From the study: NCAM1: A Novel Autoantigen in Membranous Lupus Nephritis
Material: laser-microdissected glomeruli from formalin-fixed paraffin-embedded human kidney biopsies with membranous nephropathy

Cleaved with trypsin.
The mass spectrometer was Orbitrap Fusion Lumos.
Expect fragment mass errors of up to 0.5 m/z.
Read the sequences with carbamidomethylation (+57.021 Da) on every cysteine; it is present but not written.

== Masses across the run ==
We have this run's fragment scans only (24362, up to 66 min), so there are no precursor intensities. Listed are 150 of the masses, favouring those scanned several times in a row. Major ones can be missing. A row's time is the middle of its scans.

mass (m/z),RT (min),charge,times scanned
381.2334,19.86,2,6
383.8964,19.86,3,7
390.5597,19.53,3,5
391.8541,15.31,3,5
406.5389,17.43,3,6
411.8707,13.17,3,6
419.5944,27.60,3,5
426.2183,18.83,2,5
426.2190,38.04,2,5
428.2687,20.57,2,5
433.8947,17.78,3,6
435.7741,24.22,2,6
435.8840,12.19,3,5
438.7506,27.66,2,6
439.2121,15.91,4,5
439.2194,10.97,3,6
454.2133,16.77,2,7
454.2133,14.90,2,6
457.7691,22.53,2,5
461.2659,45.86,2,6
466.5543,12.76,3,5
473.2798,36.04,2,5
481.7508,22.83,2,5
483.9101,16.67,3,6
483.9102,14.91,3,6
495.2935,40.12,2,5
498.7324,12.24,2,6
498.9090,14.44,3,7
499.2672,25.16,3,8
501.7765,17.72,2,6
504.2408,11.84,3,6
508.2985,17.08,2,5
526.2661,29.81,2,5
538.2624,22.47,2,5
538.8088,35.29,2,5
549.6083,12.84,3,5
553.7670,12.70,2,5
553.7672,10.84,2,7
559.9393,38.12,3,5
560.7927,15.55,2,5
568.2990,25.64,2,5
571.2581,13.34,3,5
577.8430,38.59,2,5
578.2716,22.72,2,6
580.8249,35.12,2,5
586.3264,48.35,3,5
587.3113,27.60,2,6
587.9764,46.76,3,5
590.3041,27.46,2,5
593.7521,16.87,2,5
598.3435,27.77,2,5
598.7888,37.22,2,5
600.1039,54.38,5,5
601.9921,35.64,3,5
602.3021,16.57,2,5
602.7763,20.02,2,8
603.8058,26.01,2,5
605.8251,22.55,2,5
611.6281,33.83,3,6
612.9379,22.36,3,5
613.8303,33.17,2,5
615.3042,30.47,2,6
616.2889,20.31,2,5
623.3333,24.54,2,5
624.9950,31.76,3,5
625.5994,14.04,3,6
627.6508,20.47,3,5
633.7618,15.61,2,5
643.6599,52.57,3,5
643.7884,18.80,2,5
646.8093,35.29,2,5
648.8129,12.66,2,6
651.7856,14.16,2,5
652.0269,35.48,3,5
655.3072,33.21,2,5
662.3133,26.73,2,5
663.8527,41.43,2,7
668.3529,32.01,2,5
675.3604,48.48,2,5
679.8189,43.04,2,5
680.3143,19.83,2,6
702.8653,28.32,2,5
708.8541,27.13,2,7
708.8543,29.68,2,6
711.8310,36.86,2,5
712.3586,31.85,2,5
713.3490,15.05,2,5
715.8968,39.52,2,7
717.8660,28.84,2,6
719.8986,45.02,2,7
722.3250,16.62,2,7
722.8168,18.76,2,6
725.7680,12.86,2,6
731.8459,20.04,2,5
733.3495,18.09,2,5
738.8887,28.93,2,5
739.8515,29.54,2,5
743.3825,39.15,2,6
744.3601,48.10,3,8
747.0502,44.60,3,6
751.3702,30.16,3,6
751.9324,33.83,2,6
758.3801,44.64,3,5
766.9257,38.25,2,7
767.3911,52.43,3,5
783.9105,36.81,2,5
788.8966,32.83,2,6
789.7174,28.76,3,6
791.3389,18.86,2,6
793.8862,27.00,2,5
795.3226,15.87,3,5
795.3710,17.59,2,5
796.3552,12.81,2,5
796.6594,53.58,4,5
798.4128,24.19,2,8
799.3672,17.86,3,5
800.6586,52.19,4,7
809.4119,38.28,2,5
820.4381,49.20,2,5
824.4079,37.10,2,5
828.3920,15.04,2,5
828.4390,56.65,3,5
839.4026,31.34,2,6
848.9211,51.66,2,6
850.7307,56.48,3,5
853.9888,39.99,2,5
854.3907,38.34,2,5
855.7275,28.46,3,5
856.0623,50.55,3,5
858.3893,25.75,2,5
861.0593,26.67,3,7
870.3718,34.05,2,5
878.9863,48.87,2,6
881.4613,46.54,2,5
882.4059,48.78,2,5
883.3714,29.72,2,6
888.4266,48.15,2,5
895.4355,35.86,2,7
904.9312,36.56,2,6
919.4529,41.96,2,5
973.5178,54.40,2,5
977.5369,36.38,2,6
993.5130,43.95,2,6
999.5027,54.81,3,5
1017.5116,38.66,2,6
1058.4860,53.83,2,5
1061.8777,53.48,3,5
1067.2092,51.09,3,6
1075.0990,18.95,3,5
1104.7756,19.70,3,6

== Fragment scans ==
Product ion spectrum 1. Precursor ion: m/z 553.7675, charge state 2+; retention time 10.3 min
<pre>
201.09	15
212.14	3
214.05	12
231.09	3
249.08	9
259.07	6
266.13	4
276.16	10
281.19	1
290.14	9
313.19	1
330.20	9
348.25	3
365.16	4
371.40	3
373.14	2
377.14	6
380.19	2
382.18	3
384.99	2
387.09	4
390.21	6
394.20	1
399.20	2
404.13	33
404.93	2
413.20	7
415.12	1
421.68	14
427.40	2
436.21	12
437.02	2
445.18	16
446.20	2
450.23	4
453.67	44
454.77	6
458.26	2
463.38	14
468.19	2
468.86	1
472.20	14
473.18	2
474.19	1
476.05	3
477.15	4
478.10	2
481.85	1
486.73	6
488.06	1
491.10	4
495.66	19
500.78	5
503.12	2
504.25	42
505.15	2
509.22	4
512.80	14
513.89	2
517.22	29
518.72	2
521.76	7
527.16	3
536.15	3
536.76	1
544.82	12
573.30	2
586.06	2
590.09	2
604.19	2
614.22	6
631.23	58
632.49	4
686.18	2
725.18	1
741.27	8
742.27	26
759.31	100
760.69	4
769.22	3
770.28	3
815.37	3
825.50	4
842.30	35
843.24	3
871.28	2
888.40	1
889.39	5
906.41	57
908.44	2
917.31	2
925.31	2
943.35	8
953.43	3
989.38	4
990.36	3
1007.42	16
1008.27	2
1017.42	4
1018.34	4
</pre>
Proposed peptide: VTM[Oxidation]QNLNDR (0.99)
Protein: Keratin, type I cytoskeletal 10 (KRT10, P13645) (or a close relative), a common contaminant
Identified fragments:
m/z 201.09: b2
m/z 259.07: y4^2
m/z 290.14: y2
m/z 330.20: b3-18
m/z 348.25: b3
m/z 387.09: y3-17
m/z 404.13: y3
m/z 404.93: y3 isotope
m/z 453.67: y7^2
m/z 504.25: y8^2
m/z 517.22: y4
m/z 544.82: precursor-18^2
m/z 614.22: y5-17
m/z 631.23: y5
m/z 741.27: y6-18
m/z 742.27: y6-17
m/z 759.31: y6
m/z 889.39: y7-17
m/z 906.41: y7
m/z 989.38: y8-18
m/z 1007.42: y8
m/z 1008.27: y8 isotope

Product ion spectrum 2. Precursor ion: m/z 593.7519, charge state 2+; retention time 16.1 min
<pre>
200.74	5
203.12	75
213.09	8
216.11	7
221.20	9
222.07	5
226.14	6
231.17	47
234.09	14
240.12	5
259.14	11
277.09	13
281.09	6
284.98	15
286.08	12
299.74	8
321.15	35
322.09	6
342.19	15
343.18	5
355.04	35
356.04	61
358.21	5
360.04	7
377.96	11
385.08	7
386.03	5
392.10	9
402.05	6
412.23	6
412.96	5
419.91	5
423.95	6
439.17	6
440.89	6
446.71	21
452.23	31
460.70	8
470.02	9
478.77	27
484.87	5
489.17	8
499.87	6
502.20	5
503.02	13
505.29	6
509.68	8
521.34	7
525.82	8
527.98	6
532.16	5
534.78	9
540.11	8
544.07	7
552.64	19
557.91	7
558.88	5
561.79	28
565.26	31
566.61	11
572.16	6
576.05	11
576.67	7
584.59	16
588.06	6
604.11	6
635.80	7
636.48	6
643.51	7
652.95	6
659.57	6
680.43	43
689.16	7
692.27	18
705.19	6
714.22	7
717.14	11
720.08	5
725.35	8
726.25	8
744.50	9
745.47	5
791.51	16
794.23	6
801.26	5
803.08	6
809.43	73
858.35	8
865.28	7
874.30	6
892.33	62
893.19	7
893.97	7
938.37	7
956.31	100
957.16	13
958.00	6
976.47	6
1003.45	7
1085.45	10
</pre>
Proposed peptide: TEM[Oxidation]EDLMSSK (0.99)
Protein: Myosin-9 (MYH9, P35579)
Identified fragments:
m/z 203.12: a2
m/z 213.09: b2-18
m/z 216.11: y2-18
m/z 231.17: b2
m/z 234.09: y2
m/z 321.15: y3
m/z 360.04: b3-18
m/z 377.96: b3
m/z 452.23: y4
m/z 478.77: y8^2
m/z 489.17: b4-18
m/z 565.26: y5
m/z 584.59: precursor-18^2
m/z 604.11: b5-18
m/z 680.43: y6
m/z 717.14: b6-18
m/z 809.43: y7
m/z 938.37: y8-18
m/z 956.31: y8
m/z 957.16: y8 isotope
m/z 1085.45: y9

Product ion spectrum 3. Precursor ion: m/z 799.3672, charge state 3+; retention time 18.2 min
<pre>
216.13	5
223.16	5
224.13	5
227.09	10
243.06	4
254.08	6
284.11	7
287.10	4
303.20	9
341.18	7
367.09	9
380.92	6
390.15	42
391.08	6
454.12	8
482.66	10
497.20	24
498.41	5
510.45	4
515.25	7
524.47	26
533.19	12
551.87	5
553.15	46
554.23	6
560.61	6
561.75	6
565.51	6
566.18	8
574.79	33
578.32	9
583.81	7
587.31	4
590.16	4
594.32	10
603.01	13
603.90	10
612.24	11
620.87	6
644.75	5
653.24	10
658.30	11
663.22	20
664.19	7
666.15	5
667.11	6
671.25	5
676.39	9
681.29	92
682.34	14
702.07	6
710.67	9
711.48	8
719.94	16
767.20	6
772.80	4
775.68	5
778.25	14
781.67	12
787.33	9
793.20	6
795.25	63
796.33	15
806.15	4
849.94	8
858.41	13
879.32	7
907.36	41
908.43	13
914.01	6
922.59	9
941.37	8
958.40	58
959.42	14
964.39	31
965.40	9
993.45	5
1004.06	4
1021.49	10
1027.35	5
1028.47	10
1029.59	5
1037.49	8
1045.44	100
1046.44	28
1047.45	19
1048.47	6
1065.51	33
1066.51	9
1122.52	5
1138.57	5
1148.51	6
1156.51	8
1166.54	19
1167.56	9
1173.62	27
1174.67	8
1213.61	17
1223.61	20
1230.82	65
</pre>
Proposed peptide: RPGGEPSPEGTTGQSYNQYSQR (0.99)
Protein: Fibronectin (FN1, P02751)
Identified fragments:
m/z 254.08: b2
m/z 303.20: y2
m/z 390.15: y3
m/z 391.08: y3 isotope
m/z 482.66: b10^2
m/z 497.20: b5
m/z 533.19: b11^2
m/z 553.15: y4
m/z 554.23: y4 isotope
m/z 574.79: b12-18^2
m/z 583.81: b12^2
m/z 587.31: y9^2
m/z 594.32: b6
m/z 612.24: b13^2
m/z 663.22: b7-18 or y5-18
m/z 676.39: b14^2
m/z 681.29: y5 or b7
m/z 719.94: b15^2
m/z 778.25: b8
m/z 795.25: y6
m/z 796.33: y6 isotope
m/z 858.41: y15^2 or b17^2
m/z 907.36: b9
m/z 908.43: b9 isotope
m/z 922.59: b18^2
m/z 958.40: y7
m/z 959.42: y7 isotope
m/z 964.39: b10
m/z 965.40: b10 isotope
m/z 1004.06: b19^2
m/z 1045.44: y8
m/z 1046.44: y8 isotope
m/z 1065.51: b11
m/z 1066.51: b11 isotope
m/z 1148.51: b12-18
m/z 1156.51: y9-17
m/z 1166.54: b12
m/z 1167.56: b12 isotope
m/z 1173.62: y9
m/z 1174.67: y9 isotope
m/z 1223.61: b13

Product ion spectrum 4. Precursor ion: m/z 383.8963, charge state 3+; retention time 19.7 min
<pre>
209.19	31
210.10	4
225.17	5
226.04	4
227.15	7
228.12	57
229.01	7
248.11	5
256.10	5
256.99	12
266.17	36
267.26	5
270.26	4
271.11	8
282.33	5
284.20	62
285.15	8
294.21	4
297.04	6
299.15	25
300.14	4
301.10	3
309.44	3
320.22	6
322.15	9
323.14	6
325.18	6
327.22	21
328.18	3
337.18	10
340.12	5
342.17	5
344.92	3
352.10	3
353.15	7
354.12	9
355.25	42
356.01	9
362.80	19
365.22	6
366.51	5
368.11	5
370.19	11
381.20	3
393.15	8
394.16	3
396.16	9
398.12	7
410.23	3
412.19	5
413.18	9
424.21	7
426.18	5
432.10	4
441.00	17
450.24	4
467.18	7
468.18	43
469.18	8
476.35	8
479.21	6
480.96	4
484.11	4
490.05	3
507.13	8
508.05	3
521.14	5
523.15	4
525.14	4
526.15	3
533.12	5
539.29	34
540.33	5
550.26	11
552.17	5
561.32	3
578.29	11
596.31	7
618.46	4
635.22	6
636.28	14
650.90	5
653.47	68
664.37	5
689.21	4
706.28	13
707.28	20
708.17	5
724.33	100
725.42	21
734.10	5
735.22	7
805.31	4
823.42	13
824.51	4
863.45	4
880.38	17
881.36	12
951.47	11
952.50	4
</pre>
Proposed peptide: VVAGVANALAHK (0.99)
Protein: Hemoglobin subunit beta (HBB, P68871) (or a close relative)
Identified fragments:
m/z 266.17: y2-18
m/z 284.20: y2
m/z 299.15: a4
m/z 327.22: b4 or y6^2
m/z 337.18: y3-18
m/z 355.25: y3
m/z 362.80: y7^2
m/z 426.18: b5
m/z 441.00: y9^2
m/z 468.18: y4
m/z 469.18: y4 isotope
m/z 539.29: y5
m/z 540.33: y5 isotope
m/z 636.28: y6-17
m/z 653.47: y6
m/z 724.33: y7
m/z 725.42: y7 isotope
m/z 823.42: y8
m/z 824.51: y8 isotope
m/z 880.38: y9
m/z 881.36: y9 isotope
m/z 951.47: y10
m/z 952.50: y10 isotope

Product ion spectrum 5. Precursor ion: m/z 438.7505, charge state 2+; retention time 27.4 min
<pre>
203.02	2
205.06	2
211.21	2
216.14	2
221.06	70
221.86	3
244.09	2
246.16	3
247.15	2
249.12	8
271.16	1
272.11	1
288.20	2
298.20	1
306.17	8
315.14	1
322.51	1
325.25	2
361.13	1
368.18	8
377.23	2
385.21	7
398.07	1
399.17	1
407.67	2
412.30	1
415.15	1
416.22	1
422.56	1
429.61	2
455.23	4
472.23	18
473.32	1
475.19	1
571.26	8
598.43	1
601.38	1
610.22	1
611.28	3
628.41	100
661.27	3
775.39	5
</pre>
Proposed peptide: TFGVSPLR (0.99)
Protein: Protein KPLCE (KPLCE, Q5T750)
Identified fragments:
m/z 221.06: a2
m/z 249.12: b2
m/z 306.17: b3
m/z 368.18: y3-17
m/z 385.21: y3
m/z 455.23: y4-17
m/z 472.23: y4
m/z 473.32: y4 isotope
m/z 571.26: y5 or b6-18
m/z 611.28: y6-17
m/z 628.41: y6
m/z 775.39: y7

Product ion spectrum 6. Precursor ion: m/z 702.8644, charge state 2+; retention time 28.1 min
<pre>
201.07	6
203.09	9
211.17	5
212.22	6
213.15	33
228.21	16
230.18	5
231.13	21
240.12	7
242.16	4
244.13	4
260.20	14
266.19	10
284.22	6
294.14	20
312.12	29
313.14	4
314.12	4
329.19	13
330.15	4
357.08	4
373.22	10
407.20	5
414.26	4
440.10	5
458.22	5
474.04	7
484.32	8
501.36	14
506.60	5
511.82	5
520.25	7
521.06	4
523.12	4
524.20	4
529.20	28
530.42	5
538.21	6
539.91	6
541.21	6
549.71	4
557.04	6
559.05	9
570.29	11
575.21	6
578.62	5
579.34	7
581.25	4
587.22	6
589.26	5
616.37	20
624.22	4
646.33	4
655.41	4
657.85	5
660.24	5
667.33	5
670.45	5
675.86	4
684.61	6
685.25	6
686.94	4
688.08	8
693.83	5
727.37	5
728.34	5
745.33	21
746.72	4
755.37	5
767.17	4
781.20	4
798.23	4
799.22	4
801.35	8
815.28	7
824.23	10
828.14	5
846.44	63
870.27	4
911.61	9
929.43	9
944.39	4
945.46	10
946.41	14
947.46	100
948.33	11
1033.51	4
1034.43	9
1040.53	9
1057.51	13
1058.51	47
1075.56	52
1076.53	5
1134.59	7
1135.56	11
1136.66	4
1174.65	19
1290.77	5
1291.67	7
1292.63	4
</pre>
Proposed peptide: ETVQTTEDQILK (0.99)
Protein: Vinculin (VCL, P18206)
Identified fragments:
m/z 203.09: a2
m/z 213.15: b2-18
m/z 231.13: b2
m/z 242.16: y2-18
m/z 260.20: y2
m/z 312.12: b3-18
m/z 373.22: y3 or y6^2
m/z 458.22: b4
m/z 484.32: y4-17
m/z 501.36: y4
m/z 541.21: b5-18
m/z 616.37: y5
m/z 660.24: b6
m/z 727.37: y6-18
m/z 745.33: y6
m/z 846.44: y7
m/z 929.43: y8-18
m/z 947.46: y8
m/z 948.33: y8 isotope
m/z 1057.51: y9-18
m/z 1058.51: y9-17
m/z 1075.56: y9
m/z 1076.53: y9 isotope
m/z 1174.65: y10

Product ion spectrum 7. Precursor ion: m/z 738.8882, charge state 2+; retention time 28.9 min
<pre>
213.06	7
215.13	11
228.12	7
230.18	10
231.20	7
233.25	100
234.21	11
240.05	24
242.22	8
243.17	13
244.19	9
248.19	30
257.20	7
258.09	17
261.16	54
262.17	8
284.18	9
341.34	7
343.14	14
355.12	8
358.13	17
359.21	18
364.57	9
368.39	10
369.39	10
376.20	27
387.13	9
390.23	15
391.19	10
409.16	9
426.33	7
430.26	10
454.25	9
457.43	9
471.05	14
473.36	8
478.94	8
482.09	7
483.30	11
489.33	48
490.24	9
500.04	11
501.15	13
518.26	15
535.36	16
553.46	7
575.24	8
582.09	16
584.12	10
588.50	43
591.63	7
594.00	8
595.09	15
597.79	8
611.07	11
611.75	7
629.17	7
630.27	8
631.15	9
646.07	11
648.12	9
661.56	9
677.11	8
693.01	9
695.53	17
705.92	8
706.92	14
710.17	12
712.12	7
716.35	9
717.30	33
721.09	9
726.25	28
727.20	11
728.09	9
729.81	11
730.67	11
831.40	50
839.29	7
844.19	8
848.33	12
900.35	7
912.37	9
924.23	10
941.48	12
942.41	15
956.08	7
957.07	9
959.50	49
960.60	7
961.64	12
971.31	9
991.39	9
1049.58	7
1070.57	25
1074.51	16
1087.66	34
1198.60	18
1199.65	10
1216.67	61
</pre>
Proposed peptide: FLEQQNQVLETK (0.99)
Protein: Keratin, type II cytoskeletal 73 (KRT73, Q86Y46) (or a close relative), a common contaminant
Identified fragments:
m/z 230.18: y2-18
m/z 233.25: a2
m/z 243.17: b2-18
m/z 248.19: y2
m/z 261.16: b2
m/z 359.21: y3-18 or y6^2
m/z 390.23: b3
m/z 473.36: y4-17
m/z 501.15: b4-17
m/z 518.26: b4
m/z 629.17: b5-17
m/z 717.30: y6
m/z 729.81: precursor-18^2
m/z 831.40: y7
m/z 941.48: y8-18
m/z 959.50: y8
m/z 960.60: y8 isotope
m/z 1070.57: y9-17
m/z 1087.66: y9
m/z 1198.60: y10-18
m/z 1199.65: y10-18 isotope
m/z 1216.67: y10

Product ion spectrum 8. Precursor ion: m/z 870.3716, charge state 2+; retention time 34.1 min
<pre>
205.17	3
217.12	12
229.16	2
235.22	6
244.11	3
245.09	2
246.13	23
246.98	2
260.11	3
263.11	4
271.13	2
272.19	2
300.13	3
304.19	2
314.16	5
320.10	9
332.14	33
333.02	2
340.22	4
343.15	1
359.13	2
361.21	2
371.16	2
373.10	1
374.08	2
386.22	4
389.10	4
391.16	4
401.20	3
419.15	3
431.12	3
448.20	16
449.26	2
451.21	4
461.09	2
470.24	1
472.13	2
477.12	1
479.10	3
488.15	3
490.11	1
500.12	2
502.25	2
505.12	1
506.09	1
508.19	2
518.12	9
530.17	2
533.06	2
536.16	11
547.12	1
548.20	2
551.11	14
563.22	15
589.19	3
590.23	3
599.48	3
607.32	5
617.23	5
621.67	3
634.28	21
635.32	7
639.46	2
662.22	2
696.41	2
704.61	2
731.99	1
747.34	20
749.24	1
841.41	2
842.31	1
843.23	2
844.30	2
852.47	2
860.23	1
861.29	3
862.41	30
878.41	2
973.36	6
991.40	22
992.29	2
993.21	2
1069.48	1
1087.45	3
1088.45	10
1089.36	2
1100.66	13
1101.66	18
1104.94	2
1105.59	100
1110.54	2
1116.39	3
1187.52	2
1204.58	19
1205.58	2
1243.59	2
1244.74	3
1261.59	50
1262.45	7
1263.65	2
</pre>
Proposed peptide: SEDFGVNEDLADSDAR (0.99)
Protein: Annexin A1 (ANXA1, P04083)
Identified fragments:
m/z 217.12: b2
m/z 246.13: y2
m/z 304.19: a3
m/z 314.16: b3-18
m/z 332.14: b3
m/z 361.21: y3
m/z 448.20: y4
m/z 449.26: y4 isotope
m/z 451.21: a4
m/z 479.10: b4
m/z 508.19: a5
m/z 518.12: b5-18
m/z 536.16: b5
m/z 563.22: y5
m/z 607.32: a6
m/z 634.28: y6
m/z 635.32: b6
m/z 747.34: y7
m/z 862.41: y8
m/z 973.36: y9-18
m/z 991.40: y9
m/z 992.29: y9 isotope
m/z 1087.45: y10-18
m/z 1088.45: b10-18 or y10-17
m/z 1105.59: y10
m/z 1204.58: y11
m/z 1205.58: y11 isotope
m/z 1243.59: y12-18
m/z 1261.59: y12
m/z 1262.45: y12 isotope

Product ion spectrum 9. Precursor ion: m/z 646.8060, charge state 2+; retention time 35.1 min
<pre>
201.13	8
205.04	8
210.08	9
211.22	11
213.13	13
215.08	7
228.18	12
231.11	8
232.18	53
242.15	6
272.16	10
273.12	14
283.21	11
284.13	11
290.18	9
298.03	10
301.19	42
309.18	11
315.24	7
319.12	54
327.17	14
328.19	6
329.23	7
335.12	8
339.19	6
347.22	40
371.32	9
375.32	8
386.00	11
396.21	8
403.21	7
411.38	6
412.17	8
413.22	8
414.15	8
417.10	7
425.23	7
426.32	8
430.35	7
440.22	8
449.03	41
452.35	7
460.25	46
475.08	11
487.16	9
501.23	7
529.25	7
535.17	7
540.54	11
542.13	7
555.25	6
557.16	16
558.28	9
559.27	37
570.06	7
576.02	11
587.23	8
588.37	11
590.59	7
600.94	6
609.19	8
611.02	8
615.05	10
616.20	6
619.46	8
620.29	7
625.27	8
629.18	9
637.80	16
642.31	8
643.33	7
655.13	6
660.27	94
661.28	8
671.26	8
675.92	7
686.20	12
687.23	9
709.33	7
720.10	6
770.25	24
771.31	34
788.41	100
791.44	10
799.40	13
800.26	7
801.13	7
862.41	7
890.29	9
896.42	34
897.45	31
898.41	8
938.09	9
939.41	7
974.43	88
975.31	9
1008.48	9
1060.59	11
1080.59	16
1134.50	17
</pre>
Proposed peptide: GTCWQTVIDGR (0.99)
Protein: Fibrillin-1 (FBN1, P35555)
Identified fragments:
m/z 215.08: y2-17
m/z 232.18: y2
m/z 319.12: b3
m/z 329.23: y3-18
m/z 347.22: y3
m/z 460.25: y4
m/z 487.16: b4-18
m/z 559.27: y5
m/z 637.80: precursor-18^2
m/z 642.31: y6-18
m/z 660.27: y6
m/z 661.28: y6 isotope
m/z 788.41: y7
m/z 974.43: y8
m/z 975.31: y8 isotope
m/z 1134.50: y9

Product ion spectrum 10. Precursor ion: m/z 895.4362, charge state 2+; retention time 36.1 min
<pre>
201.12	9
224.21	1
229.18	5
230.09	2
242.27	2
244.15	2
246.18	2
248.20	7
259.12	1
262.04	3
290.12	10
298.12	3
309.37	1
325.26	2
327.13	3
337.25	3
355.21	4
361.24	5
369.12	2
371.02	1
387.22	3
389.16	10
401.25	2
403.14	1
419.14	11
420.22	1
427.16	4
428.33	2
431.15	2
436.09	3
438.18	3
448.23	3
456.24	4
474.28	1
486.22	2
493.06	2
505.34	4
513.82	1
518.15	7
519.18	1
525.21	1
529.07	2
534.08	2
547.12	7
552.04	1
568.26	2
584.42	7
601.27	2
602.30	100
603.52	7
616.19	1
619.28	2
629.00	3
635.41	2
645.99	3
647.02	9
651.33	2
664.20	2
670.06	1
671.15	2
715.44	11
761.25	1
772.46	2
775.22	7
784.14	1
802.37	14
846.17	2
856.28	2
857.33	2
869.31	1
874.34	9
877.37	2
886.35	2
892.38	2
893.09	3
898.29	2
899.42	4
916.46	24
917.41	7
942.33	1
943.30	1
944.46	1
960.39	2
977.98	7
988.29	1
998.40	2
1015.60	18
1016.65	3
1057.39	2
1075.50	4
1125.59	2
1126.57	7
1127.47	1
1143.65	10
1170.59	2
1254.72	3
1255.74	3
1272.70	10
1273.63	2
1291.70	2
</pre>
Proposed peptide: DICEEQVNSLPGSITK (0.99)
Protein: Complement C3 (C3, P01024)
Identified fragments:
m/z 201.12: a2
m/z 229.18: b2
m/z 248.20: y2
m/z 389.16: b3
m/z 431.15: y4-17
m/z 448.23: y4
m/z 505.34: y5
m/z 518.15: b4
m/z 519.18: b4 isotope
m/z 584.42: y6-18
m/z 602.30: y6
m/z 619.28: a5
m/z 715.44: y7
m/z 775.22: b6
m/z 802.37: y8
m/z 874.34: b7
m/z 899.42: y9-17
m/z 916.46: y9
m/z 917.41: y9 isotope
m/z 960.39: a8
m/z 1015.60: y10
m/z 1016.65: y10 isotope
m/z 1057.39: b9-18
m/z 1075.50: b9
m/z 1126.57: y11-17
m/z 1127.47: y11-17 isotope
m/z 1143.65: y11
m/z 1254.72: y12-18
m/z 1272.70: y12
m/z 1273.63: y12 isotope

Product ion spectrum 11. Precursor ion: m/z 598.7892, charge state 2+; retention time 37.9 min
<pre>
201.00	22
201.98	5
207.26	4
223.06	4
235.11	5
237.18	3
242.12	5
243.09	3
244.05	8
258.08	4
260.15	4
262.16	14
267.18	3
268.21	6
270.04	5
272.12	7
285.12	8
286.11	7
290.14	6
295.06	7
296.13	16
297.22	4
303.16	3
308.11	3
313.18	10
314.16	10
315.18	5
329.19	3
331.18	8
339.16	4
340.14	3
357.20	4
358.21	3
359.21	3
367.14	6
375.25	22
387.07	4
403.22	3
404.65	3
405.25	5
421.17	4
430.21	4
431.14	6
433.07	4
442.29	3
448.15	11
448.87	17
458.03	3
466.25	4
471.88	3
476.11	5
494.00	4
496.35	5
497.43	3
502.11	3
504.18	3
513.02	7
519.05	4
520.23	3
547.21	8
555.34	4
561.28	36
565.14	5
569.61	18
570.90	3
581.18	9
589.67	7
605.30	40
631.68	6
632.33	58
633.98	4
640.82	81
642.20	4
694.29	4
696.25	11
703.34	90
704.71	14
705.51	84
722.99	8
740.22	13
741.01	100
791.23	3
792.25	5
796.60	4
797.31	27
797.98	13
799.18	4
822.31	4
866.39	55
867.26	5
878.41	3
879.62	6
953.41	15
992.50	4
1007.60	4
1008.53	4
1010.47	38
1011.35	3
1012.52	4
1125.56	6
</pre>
Proposed peptide: ADGSYAAWLSR (0.99)
Protein: Complement C4-A (C4A, P0C0L4) (or a close relative)
Identified fragments:
m/z 244.05: b3
m/z 262.16: y2
m/z 303.16: a4
m/z 313.18: b4-18
m/z 331.18: b4
m/z 357.20: y3-18
m/z 375.25: y3
m/z 476.11: b5-18
m/z 547.21: b6-18
m/z 561.28: y4
m/z 565.14: b6
m/z 632.33: y5
m/z 703.34: y6
m/z 822.31: b8
m/z 866.39: y7
m/z 867.26: y7 isotope
m/z 953.41: y8
m/z 992.50: y9-18
m/z 1010.47: y9
m/z 1011.35: y9 isotope
m/z 1125.56: y10

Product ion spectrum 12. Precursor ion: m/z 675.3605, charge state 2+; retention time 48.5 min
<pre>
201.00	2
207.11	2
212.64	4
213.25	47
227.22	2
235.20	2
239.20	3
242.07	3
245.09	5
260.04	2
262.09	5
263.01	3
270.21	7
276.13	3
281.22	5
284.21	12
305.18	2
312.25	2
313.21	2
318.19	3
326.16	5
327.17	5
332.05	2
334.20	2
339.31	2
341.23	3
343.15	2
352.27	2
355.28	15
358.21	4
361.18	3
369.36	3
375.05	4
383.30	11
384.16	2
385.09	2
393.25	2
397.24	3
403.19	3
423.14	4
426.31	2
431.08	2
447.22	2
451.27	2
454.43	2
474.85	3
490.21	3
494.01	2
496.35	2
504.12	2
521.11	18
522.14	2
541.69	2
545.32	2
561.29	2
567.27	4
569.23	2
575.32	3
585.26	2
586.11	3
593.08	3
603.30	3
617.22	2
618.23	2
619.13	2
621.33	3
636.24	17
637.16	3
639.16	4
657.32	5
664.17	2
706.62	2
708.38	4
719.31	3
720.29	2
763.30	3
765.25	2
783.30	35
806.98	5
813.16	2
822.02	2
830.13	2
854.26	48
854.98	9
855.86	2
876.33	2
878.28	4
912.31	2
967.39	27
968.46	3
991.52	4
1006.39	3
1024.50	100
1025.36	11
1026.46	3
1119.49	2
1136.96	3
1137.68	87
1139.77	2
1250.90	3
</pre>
Proposed peptide: VIIGLAFDCVDK (0.99)
Protein: Nidogen-1 (NID1, P14543)
Identified fragments:
m/z 213.25: b2
m/z 245.09: y2-17
m/z 262.09: y2
m/z 326.16: b3
m/z 355.28: a4
m/z 361.18: y3
m/z 383.30: b4
m/z 384.16: b4 isotope
m/z 496.35: b5
m/z 521.11: y4
m/z 522.14: y4 isotope
m/z 567.27: b6
m/z 619.13: y5-17
m/z 636.24: y5
m/z 637.16: y5 isotope
m/z 783.30: y6
m/z 854.26: y7
m/z 967.39: y8
m/z 968.46: y8 isotope
m/z 1006.39: y9-18
m/z 1024.50: y9
m/z 1025.36: y9 isotope
m/z 1137.68: y10

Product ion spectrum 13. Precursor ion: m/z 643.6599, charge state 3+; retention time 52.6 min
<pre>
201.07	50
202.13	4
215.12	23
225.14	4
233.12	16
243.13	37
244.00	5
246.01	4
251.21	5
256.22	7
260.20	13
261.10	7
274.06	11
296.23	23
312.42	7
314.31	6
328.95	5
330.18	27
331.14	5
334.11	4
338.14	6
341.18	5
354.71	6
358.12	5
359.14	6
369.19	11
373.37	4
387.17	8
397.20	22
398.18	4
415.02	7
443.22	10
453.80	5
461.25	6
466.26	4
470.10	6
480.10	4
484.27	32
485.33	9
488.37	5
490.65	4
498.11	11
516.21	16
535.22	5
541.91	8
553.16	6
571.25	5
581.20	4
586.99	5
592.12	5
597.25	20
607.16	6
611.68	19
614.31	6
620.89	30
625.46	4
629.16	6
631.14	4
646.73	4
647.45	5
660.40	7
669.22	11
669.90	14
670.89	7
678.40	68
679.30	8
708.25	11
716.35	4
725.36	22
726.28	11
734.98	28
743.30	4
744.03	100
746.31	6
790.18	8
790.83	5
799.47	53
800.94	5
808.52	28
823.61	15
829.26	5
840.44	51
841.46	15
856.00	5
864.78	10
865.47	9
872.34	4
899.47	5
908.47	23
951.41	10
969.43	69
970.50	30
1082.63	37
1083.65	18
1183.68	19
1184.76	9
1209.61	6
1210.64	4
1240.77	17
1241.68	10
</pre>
Proposed peptide: ISIEMN[Deamidated]GTLEDQLSHLK (0.98)
Protein: Alpha-actinin-4 (ACTN4, O43707)
Identified fragments:
m/z 201.07: b2
m/z 243.13: y2-17 or y4^2
m/z 260.20: y2
m/z 296.23: b3-18
m/z 314.31: b3
m/z 397.20: y3
m/z 398.18: y3 isotope
m/z 443.22: b4
m/z 466.26: y4-18
m/z 484.27: y4
m/z 541.91: y9^2
m/z 597.25: y5
m/z 620.89: y11^2
m/z 678.40: y12^2
m/z 725.36: y6
m/z 726.28: y6 isotope
m/z 734.98: y13-18^2
m/z 744.03: y13^2
m/z 746.31: b7
m/z 799.47: y14-18^2
m/z 808.52: y14^2
m/z 840.44: y7
m/z 841.46: y7 isotope
m/z 864.78: y15^2
m/z 908.47: y16^2
m/z 951.41: y8-18
m/z 969.43: y8
m/z 970.50: y8 isotope
m/z 1082.63: y9
m/z 1083.65: y9 isotope
m/z 1183.68: y10
m/z 1184.76: y10 isotope

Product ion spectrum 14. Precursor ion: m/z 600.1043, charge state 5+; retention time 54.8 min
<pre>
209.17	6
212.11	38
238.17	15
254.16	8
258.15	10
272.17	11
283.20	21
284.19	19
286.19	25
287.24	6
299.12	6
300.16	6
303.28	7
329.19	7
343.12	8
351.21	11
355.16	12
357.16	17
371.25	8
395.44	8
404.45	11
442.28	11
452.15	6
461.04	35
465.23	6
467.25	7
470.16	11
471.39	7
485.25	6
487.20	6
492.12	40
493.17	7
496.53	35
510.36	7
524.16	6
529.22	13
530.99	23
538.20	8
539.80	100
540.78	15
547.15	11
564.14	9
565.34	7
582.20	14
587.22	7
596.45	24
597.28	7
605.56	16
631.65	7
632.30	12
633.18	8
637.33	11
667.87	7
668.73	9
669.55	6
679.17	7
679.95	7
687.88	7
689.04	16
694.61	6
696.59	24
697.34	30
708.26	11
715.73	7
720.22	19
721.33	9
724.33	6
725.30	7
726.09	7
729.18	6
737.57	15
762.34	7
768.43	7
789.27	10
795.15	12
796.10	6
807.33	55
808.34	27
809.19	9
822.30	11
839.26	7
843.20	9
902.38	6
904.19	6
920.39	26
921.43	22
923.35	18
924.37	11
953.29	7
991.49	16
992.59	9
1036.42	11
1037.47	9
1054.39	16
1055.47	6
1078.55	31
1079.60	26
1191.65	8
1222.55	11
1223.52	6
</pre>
Proposed peptide: VADALTNAVAHVDDMPNALSALSDLHAHK (0.99)
Protein: Hemoglobin subunit alpha (HBA1, P69905) (or a close relative)
Identified fragments:
m/z 258.15: a3
m/z 286.19: b3
m/z 303.28: y5^2
m/z 355.16: y3
m/z 357.16: b4
m/z 404.45: y7^2
m/z 442.28: a5
m/z 461.04: y8^2
m/z 470.16: b5
m/z 492.12: y4
m/z 493.17: y4 isotope
m/z 496.53: y9^2
m/z 539.80: y10^2
m/z 689.04: y13^2
m/z 697.34: b14^2
m/z 720.22: y6
m/z 721.33: y6 isotope
m/z 737.57: y14^2
m/z 762.34: b15^2
m/z 807.33: y7
m/z 808.34: y7 isotope
m/z 843.20: y24^3
m/z 902.38: y8-18
m/z 920.39: y8
m/z 991.49: y9
m/z 992.59: y9 isotope
m/z 1036.42: y19^2
m/z 1078.55: y10
m/z 1079.60: y10 isotope
m/z 1191.65: y11

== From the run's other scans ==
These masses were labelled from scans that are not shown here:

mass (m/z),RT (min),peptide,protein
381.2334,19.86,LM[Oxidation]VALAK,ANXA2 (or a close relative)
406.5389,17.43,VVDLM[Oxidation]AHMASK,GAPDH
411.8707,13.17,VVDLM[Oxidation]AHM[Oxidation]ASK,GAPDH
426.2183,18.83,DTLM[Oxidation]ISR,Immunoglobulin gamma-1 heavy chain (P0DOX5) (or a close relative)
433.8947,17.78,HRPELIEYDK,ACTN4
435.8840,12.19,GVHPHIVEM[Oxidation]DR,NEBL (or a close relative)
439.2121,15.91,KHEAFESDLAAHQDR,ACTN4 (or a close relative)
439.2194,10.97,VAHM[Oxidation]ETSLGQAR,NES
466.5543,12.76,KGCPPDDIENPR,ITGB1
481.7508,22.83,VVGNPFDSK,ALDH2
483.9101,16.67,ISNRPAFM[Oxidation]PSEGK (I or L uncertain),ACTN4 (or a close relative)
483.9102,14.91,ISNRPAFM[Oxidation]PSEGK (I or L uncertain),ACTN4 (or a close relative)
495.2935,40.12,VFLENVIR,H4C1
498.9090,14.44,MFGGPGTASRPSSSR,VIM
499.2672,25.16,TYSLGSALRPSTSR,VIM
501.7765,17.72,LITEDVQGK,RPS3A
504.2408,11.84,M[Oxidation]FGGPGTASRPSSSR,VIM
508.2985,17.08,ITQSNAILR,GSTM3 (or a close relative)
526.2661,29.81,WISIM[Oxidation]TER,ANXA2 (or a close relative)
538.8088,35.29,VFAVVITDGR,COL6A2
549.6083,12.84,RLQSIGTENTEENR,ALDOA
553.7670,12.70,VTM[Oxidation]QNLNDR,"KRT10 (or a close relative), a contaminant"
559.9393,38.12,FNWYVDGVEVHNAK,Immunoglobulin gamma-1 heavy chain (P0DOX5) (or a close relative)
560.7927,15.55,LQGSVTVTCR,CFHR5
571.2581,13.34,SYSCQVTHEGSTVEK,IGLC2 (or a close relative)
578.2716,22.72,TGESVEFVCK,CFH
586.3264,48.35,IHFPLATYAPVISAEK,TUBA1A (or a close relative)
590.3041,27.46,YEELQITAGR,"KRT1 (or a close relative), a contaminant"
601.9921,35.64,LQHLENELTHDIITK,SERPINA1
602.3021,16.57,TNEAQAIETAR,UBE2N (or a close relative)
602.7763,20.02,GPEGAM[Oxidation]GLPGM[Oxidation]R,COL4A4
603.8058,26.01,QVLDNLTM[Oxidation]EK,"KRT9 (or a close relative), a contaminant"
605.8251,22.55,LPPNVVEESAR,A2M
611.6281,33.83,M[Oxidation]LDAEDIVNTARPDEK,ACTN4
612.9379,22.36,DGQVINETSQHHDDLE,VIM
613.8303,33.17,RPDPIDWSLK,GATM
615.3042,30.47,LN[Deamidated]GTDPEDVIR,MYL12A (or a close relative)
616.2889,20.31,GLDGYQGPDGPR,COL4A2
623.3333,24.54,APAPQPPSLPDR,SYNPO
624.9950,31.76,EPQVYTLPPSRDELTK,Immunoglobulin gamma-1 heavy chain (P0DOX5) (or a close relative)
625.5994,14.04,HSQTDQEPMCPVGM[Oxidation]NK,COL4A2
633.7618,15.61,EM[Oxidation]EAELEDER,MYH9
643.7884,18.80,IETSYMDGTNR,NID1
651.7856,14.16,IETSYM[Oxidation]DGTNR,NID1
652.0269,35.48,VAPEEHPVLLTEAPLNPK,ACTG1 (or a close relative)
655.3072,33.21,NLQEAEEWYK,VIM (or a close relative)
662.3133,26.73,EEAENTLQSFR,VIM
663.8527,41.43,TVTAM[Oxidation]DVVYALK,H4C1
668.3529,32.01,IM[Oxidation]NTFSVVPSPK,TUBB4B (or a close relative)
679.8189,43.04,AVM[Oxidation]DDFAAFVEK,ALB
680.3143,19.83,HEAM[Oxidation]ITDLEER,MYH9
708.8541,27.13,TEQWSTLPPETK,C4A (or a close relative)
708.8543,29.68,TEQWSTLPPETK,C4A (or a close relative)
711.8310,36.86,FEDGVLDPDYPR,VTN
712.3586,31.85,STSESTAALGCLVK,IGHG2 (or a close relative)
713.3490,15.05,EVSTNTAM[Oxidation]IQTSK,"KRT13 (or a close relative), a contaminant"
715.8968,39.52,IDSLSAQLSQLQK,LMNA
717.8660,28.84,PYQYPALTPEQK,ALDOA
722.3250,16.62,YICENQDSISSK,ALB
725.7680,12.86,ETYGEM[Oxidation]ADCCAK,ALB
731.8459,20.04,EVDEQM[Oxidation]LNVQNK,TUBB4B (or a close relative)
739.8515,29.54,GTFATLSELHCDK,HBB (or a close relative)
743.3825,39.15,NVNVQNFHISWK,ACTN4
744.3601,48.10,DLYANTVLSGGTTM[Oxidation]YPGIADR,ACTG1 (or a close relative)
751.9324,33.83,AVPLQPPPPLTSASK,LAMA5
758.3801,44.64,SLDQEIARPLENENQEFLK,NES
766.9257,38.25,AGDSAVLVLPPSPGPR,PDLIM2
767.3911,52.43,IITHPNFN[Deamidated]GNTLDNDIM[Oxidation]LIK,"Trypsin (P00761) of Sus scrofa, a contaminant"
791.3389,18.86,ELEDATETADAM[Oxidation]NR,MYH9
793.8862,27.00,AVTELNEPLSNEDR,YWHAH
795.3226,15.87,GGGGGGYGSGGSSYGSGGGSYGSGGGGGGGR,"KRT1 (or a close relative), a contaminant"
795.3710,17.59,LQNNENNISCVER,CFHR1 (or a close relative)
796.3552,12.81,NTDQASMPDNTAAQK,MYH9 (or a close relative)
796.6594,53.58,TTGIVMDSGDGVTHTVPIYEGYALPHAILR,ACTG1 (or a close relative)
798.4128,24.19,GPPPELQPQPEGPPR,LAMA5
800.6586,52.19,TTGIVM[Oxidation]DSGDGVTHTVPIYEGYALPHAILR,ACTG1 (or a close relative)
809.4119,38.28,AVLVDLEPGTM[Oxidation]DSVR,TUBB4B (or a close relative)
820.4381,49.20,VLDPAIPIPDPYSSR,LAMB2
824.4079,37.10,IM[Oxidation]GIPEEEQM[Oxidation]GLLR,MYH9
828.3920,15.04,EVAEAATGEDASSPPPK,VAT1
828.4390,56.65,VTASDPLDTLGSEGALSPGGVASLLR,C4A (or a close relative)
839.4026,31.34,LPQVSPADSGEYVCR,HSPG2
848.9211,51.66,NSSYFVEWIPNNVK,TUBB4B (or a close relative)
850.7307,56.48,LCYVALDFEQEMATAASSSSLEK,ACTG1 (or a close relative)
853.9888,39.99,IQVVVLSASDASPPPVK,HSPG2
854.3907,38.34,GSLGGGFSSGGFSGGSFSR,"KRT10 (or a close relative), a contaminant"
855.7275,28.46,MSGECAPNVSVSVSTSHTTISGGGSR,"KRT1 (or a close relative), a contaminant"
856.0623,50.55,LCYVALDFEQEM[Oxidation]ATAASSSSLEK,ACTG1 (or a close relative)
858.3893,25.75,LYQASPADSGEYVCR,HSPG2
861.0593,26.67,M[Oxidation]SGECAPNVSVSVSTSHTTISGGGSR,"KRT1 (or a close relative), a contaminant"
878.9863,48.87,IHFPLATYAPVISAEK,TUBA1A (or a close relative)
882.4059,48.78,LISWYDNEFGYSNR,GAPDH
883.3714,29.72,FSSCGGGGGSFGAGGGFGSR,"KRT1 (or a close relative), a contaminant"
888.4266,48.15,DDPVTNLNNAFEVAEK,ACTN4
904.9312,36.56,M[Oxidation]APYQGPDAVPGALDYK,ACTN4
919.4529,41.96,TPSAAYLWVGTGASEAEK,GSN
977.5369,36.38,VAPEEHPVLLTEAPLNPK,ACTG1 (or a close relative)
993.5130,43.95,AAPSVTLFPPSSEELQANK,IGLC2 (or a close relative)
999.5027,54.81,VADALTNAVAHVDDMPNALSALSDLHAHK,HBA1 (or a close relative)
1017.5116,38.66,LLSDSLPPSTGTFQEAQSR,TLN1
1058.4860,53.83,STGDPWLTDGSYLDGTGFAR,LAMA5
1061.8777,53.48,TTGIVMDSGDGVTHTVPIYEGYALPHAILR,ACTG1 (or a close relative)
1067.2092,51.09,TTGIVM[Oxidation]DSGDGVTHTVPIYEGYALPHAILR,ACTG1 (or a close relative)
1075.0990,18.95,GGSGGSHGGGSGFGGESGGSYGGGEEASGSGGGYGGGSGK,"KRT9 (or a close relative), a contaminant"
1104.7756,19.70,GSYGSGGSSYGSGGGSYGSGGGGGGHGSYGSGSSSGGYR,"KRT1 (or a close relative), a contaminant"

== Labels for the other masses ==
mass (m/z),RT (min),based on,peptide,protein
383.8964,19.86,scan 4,VVAGVANALAHK,HBB (or a close relative)
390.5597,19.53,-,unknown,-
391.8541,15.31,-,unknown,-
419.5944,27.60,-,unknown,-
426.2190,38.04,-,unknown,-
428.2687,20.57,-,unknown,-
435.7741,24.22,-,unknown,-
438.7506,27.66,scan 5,TFGVSPLR,KPLCE
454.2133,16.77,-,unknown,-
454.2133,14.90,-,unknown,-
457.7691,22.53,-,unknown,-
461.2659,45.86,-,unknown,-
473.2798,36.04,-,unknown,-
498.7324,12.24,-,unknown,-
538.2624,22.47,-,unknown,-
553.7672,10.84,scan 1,VTM[Oxidation]QNLNDR,"KRT10 (or a close relative), a contaminant"
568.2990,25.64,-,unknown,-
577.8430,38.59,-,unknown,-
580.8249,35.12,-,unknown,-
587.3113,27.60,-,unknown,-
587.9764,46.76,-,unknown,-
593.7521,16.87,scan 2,TEM[Oxidation]EDLMSSK,MYH9
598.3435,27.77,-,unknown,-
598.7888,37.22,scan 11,ADGSYAAWLSR,C4A (or a close relative)
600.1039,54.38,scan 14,VADALTNAVAHVDDMPNALSALSDLHAHK,HBA1 (or a close relative)
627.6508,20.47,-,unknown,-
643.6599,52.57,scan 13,ISIEMN[Deamidated]GTLEDQLSHLK,ACTN4
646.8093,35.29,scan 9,GTCWQTVIDGR,FBN1
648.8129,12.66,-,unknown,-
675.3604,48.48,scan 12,VIIGLAFDCVDK,NID1
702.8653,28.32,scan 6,ETVQTTEDQILK,VCL
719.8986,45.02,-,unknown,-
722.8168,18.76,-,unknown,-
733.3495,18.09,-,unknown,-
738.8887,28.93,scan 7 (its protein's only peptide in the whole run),FLEQQNQVLETK,"KRT73 (or a close relative), a contaminant (rests on one peptide)"
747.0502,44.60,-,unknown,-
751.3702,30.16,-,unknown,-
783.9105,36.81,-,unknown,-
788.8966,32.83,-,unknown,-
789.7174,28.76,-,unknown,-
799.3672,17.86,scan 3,RPGGEPSPEGTTGQSYNQYSQR,FN1
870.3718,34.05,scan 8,SEDFGVNEDLADSDAR,ANXA1
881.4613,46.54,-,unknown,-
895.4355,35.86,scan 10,DICEEQVNSLPGSITK,C3
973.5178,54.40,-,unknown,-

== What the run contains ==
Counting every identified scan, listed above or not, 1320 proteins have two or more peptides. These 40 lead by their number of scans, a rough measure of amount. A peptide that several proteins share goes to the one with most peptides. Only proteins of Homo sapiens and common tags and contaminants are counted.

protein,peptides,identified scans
"Myosin-9 (MYH9, P35579)",98,382
"Actin, cytoplasmic 2 (ACTG1, P63261)",27,334
"Alpha-actinin-4 (ACTN4, O43707)",55,333
"Vimentin (VIM, P08670)",44,299
"Complement C3 (C3, P01024)",55,270
"Keratin, type II cytoskeletal 1 (KRT1, P04264), a common contaminant",38,217
"Talin-1 (TLN1, Q9Y490)",84,200
"Laminin subunit alpha-5 (LAMA5, O15230)",67,180
"Collagen alpha-3(VI) chain (COL6A3, P12111)",74,179
"Albumin (ALB, P02768)",43,177
"Plectin (PLEC, Q15149)",115,174
"Hemoglobin subunit beta (HBB, P68871)",13,171
"Filamin-A (FLNA, P21333)",78,152
"Basement membrane-specific heparan sulfate proteoglycan core protein (HSPG2, P98160)",74,148
"Laminin subunit beta-2 (LAMB2, P55268)",51,145
"Neuroblast differentiation-associated protein AHNAK (AHNAK, Q09666)",105,144
"Spectrin alpha chain, non-erythrocytic 1 (SPTAN1, Q13813)",79,135
"Nestin (NES, P48681)",52,133
"Keratin, type I cytoskeletal 10 (KRT10, P13645), a common contaminant",30,130
"Spectrin beta chain, non-erythrocytic 1 (SPTBN1, Q01082)",75,127
"Hemoglobin subunit alpha (HBA1, P69905)",11,124
"Tubulin beta-4B chain (TUBB4B, P68371)",19,122
"Keratin, type I cytoskeletal 9 (KRT9, P35527), a common contaminant",28,118
"Fibronectin (FN1, P02751)",44,112
"Vinculin (VCL, P18206)",42,105
"Laminin subunit gamma-1 (LAMC1, P11047)",40,104
"Agrin (AGRN, O00468)",44,102
"Prelamin-A/C (LMNA, P02545)",32,89
"Nidogen-1 (NID1, P14543)",29,87
"Keratin, type II cytoskeletal 2 epidermal (KRT2, P35908), a common contaminant",28,86
"Complement C4-A (C4A, P0C0L4)",26,86
"Ras GTPase-activating-like protein IQGAP2 (IQGAP2, Q13576)",46,85
"Annexin A2 (ANXA2, P07355)",22,81
"Tubulin alpha-1A chain (TUBA1A, Q71U36) (or a close relative)",20,78
"Glyceraldehyde-3-phosphate dehydrogenase (GAPDH, P04406)",13,72
"Clathrin heavy chain 1 (CLTC, Q00610)",43,69
"Cytoplasmic dynein 1 heavy chain 1 (DYNC1H1, Q14204)",55,64
Immunoglobulin gamma-1 heavy chain (P0DOX5),13,64
"Collagen alpha-1(VI) chain (COL6A1, P12109)",20,60
"PDZ and LIM domain protein 2 (PDLIM2, Q96JY6)",15,58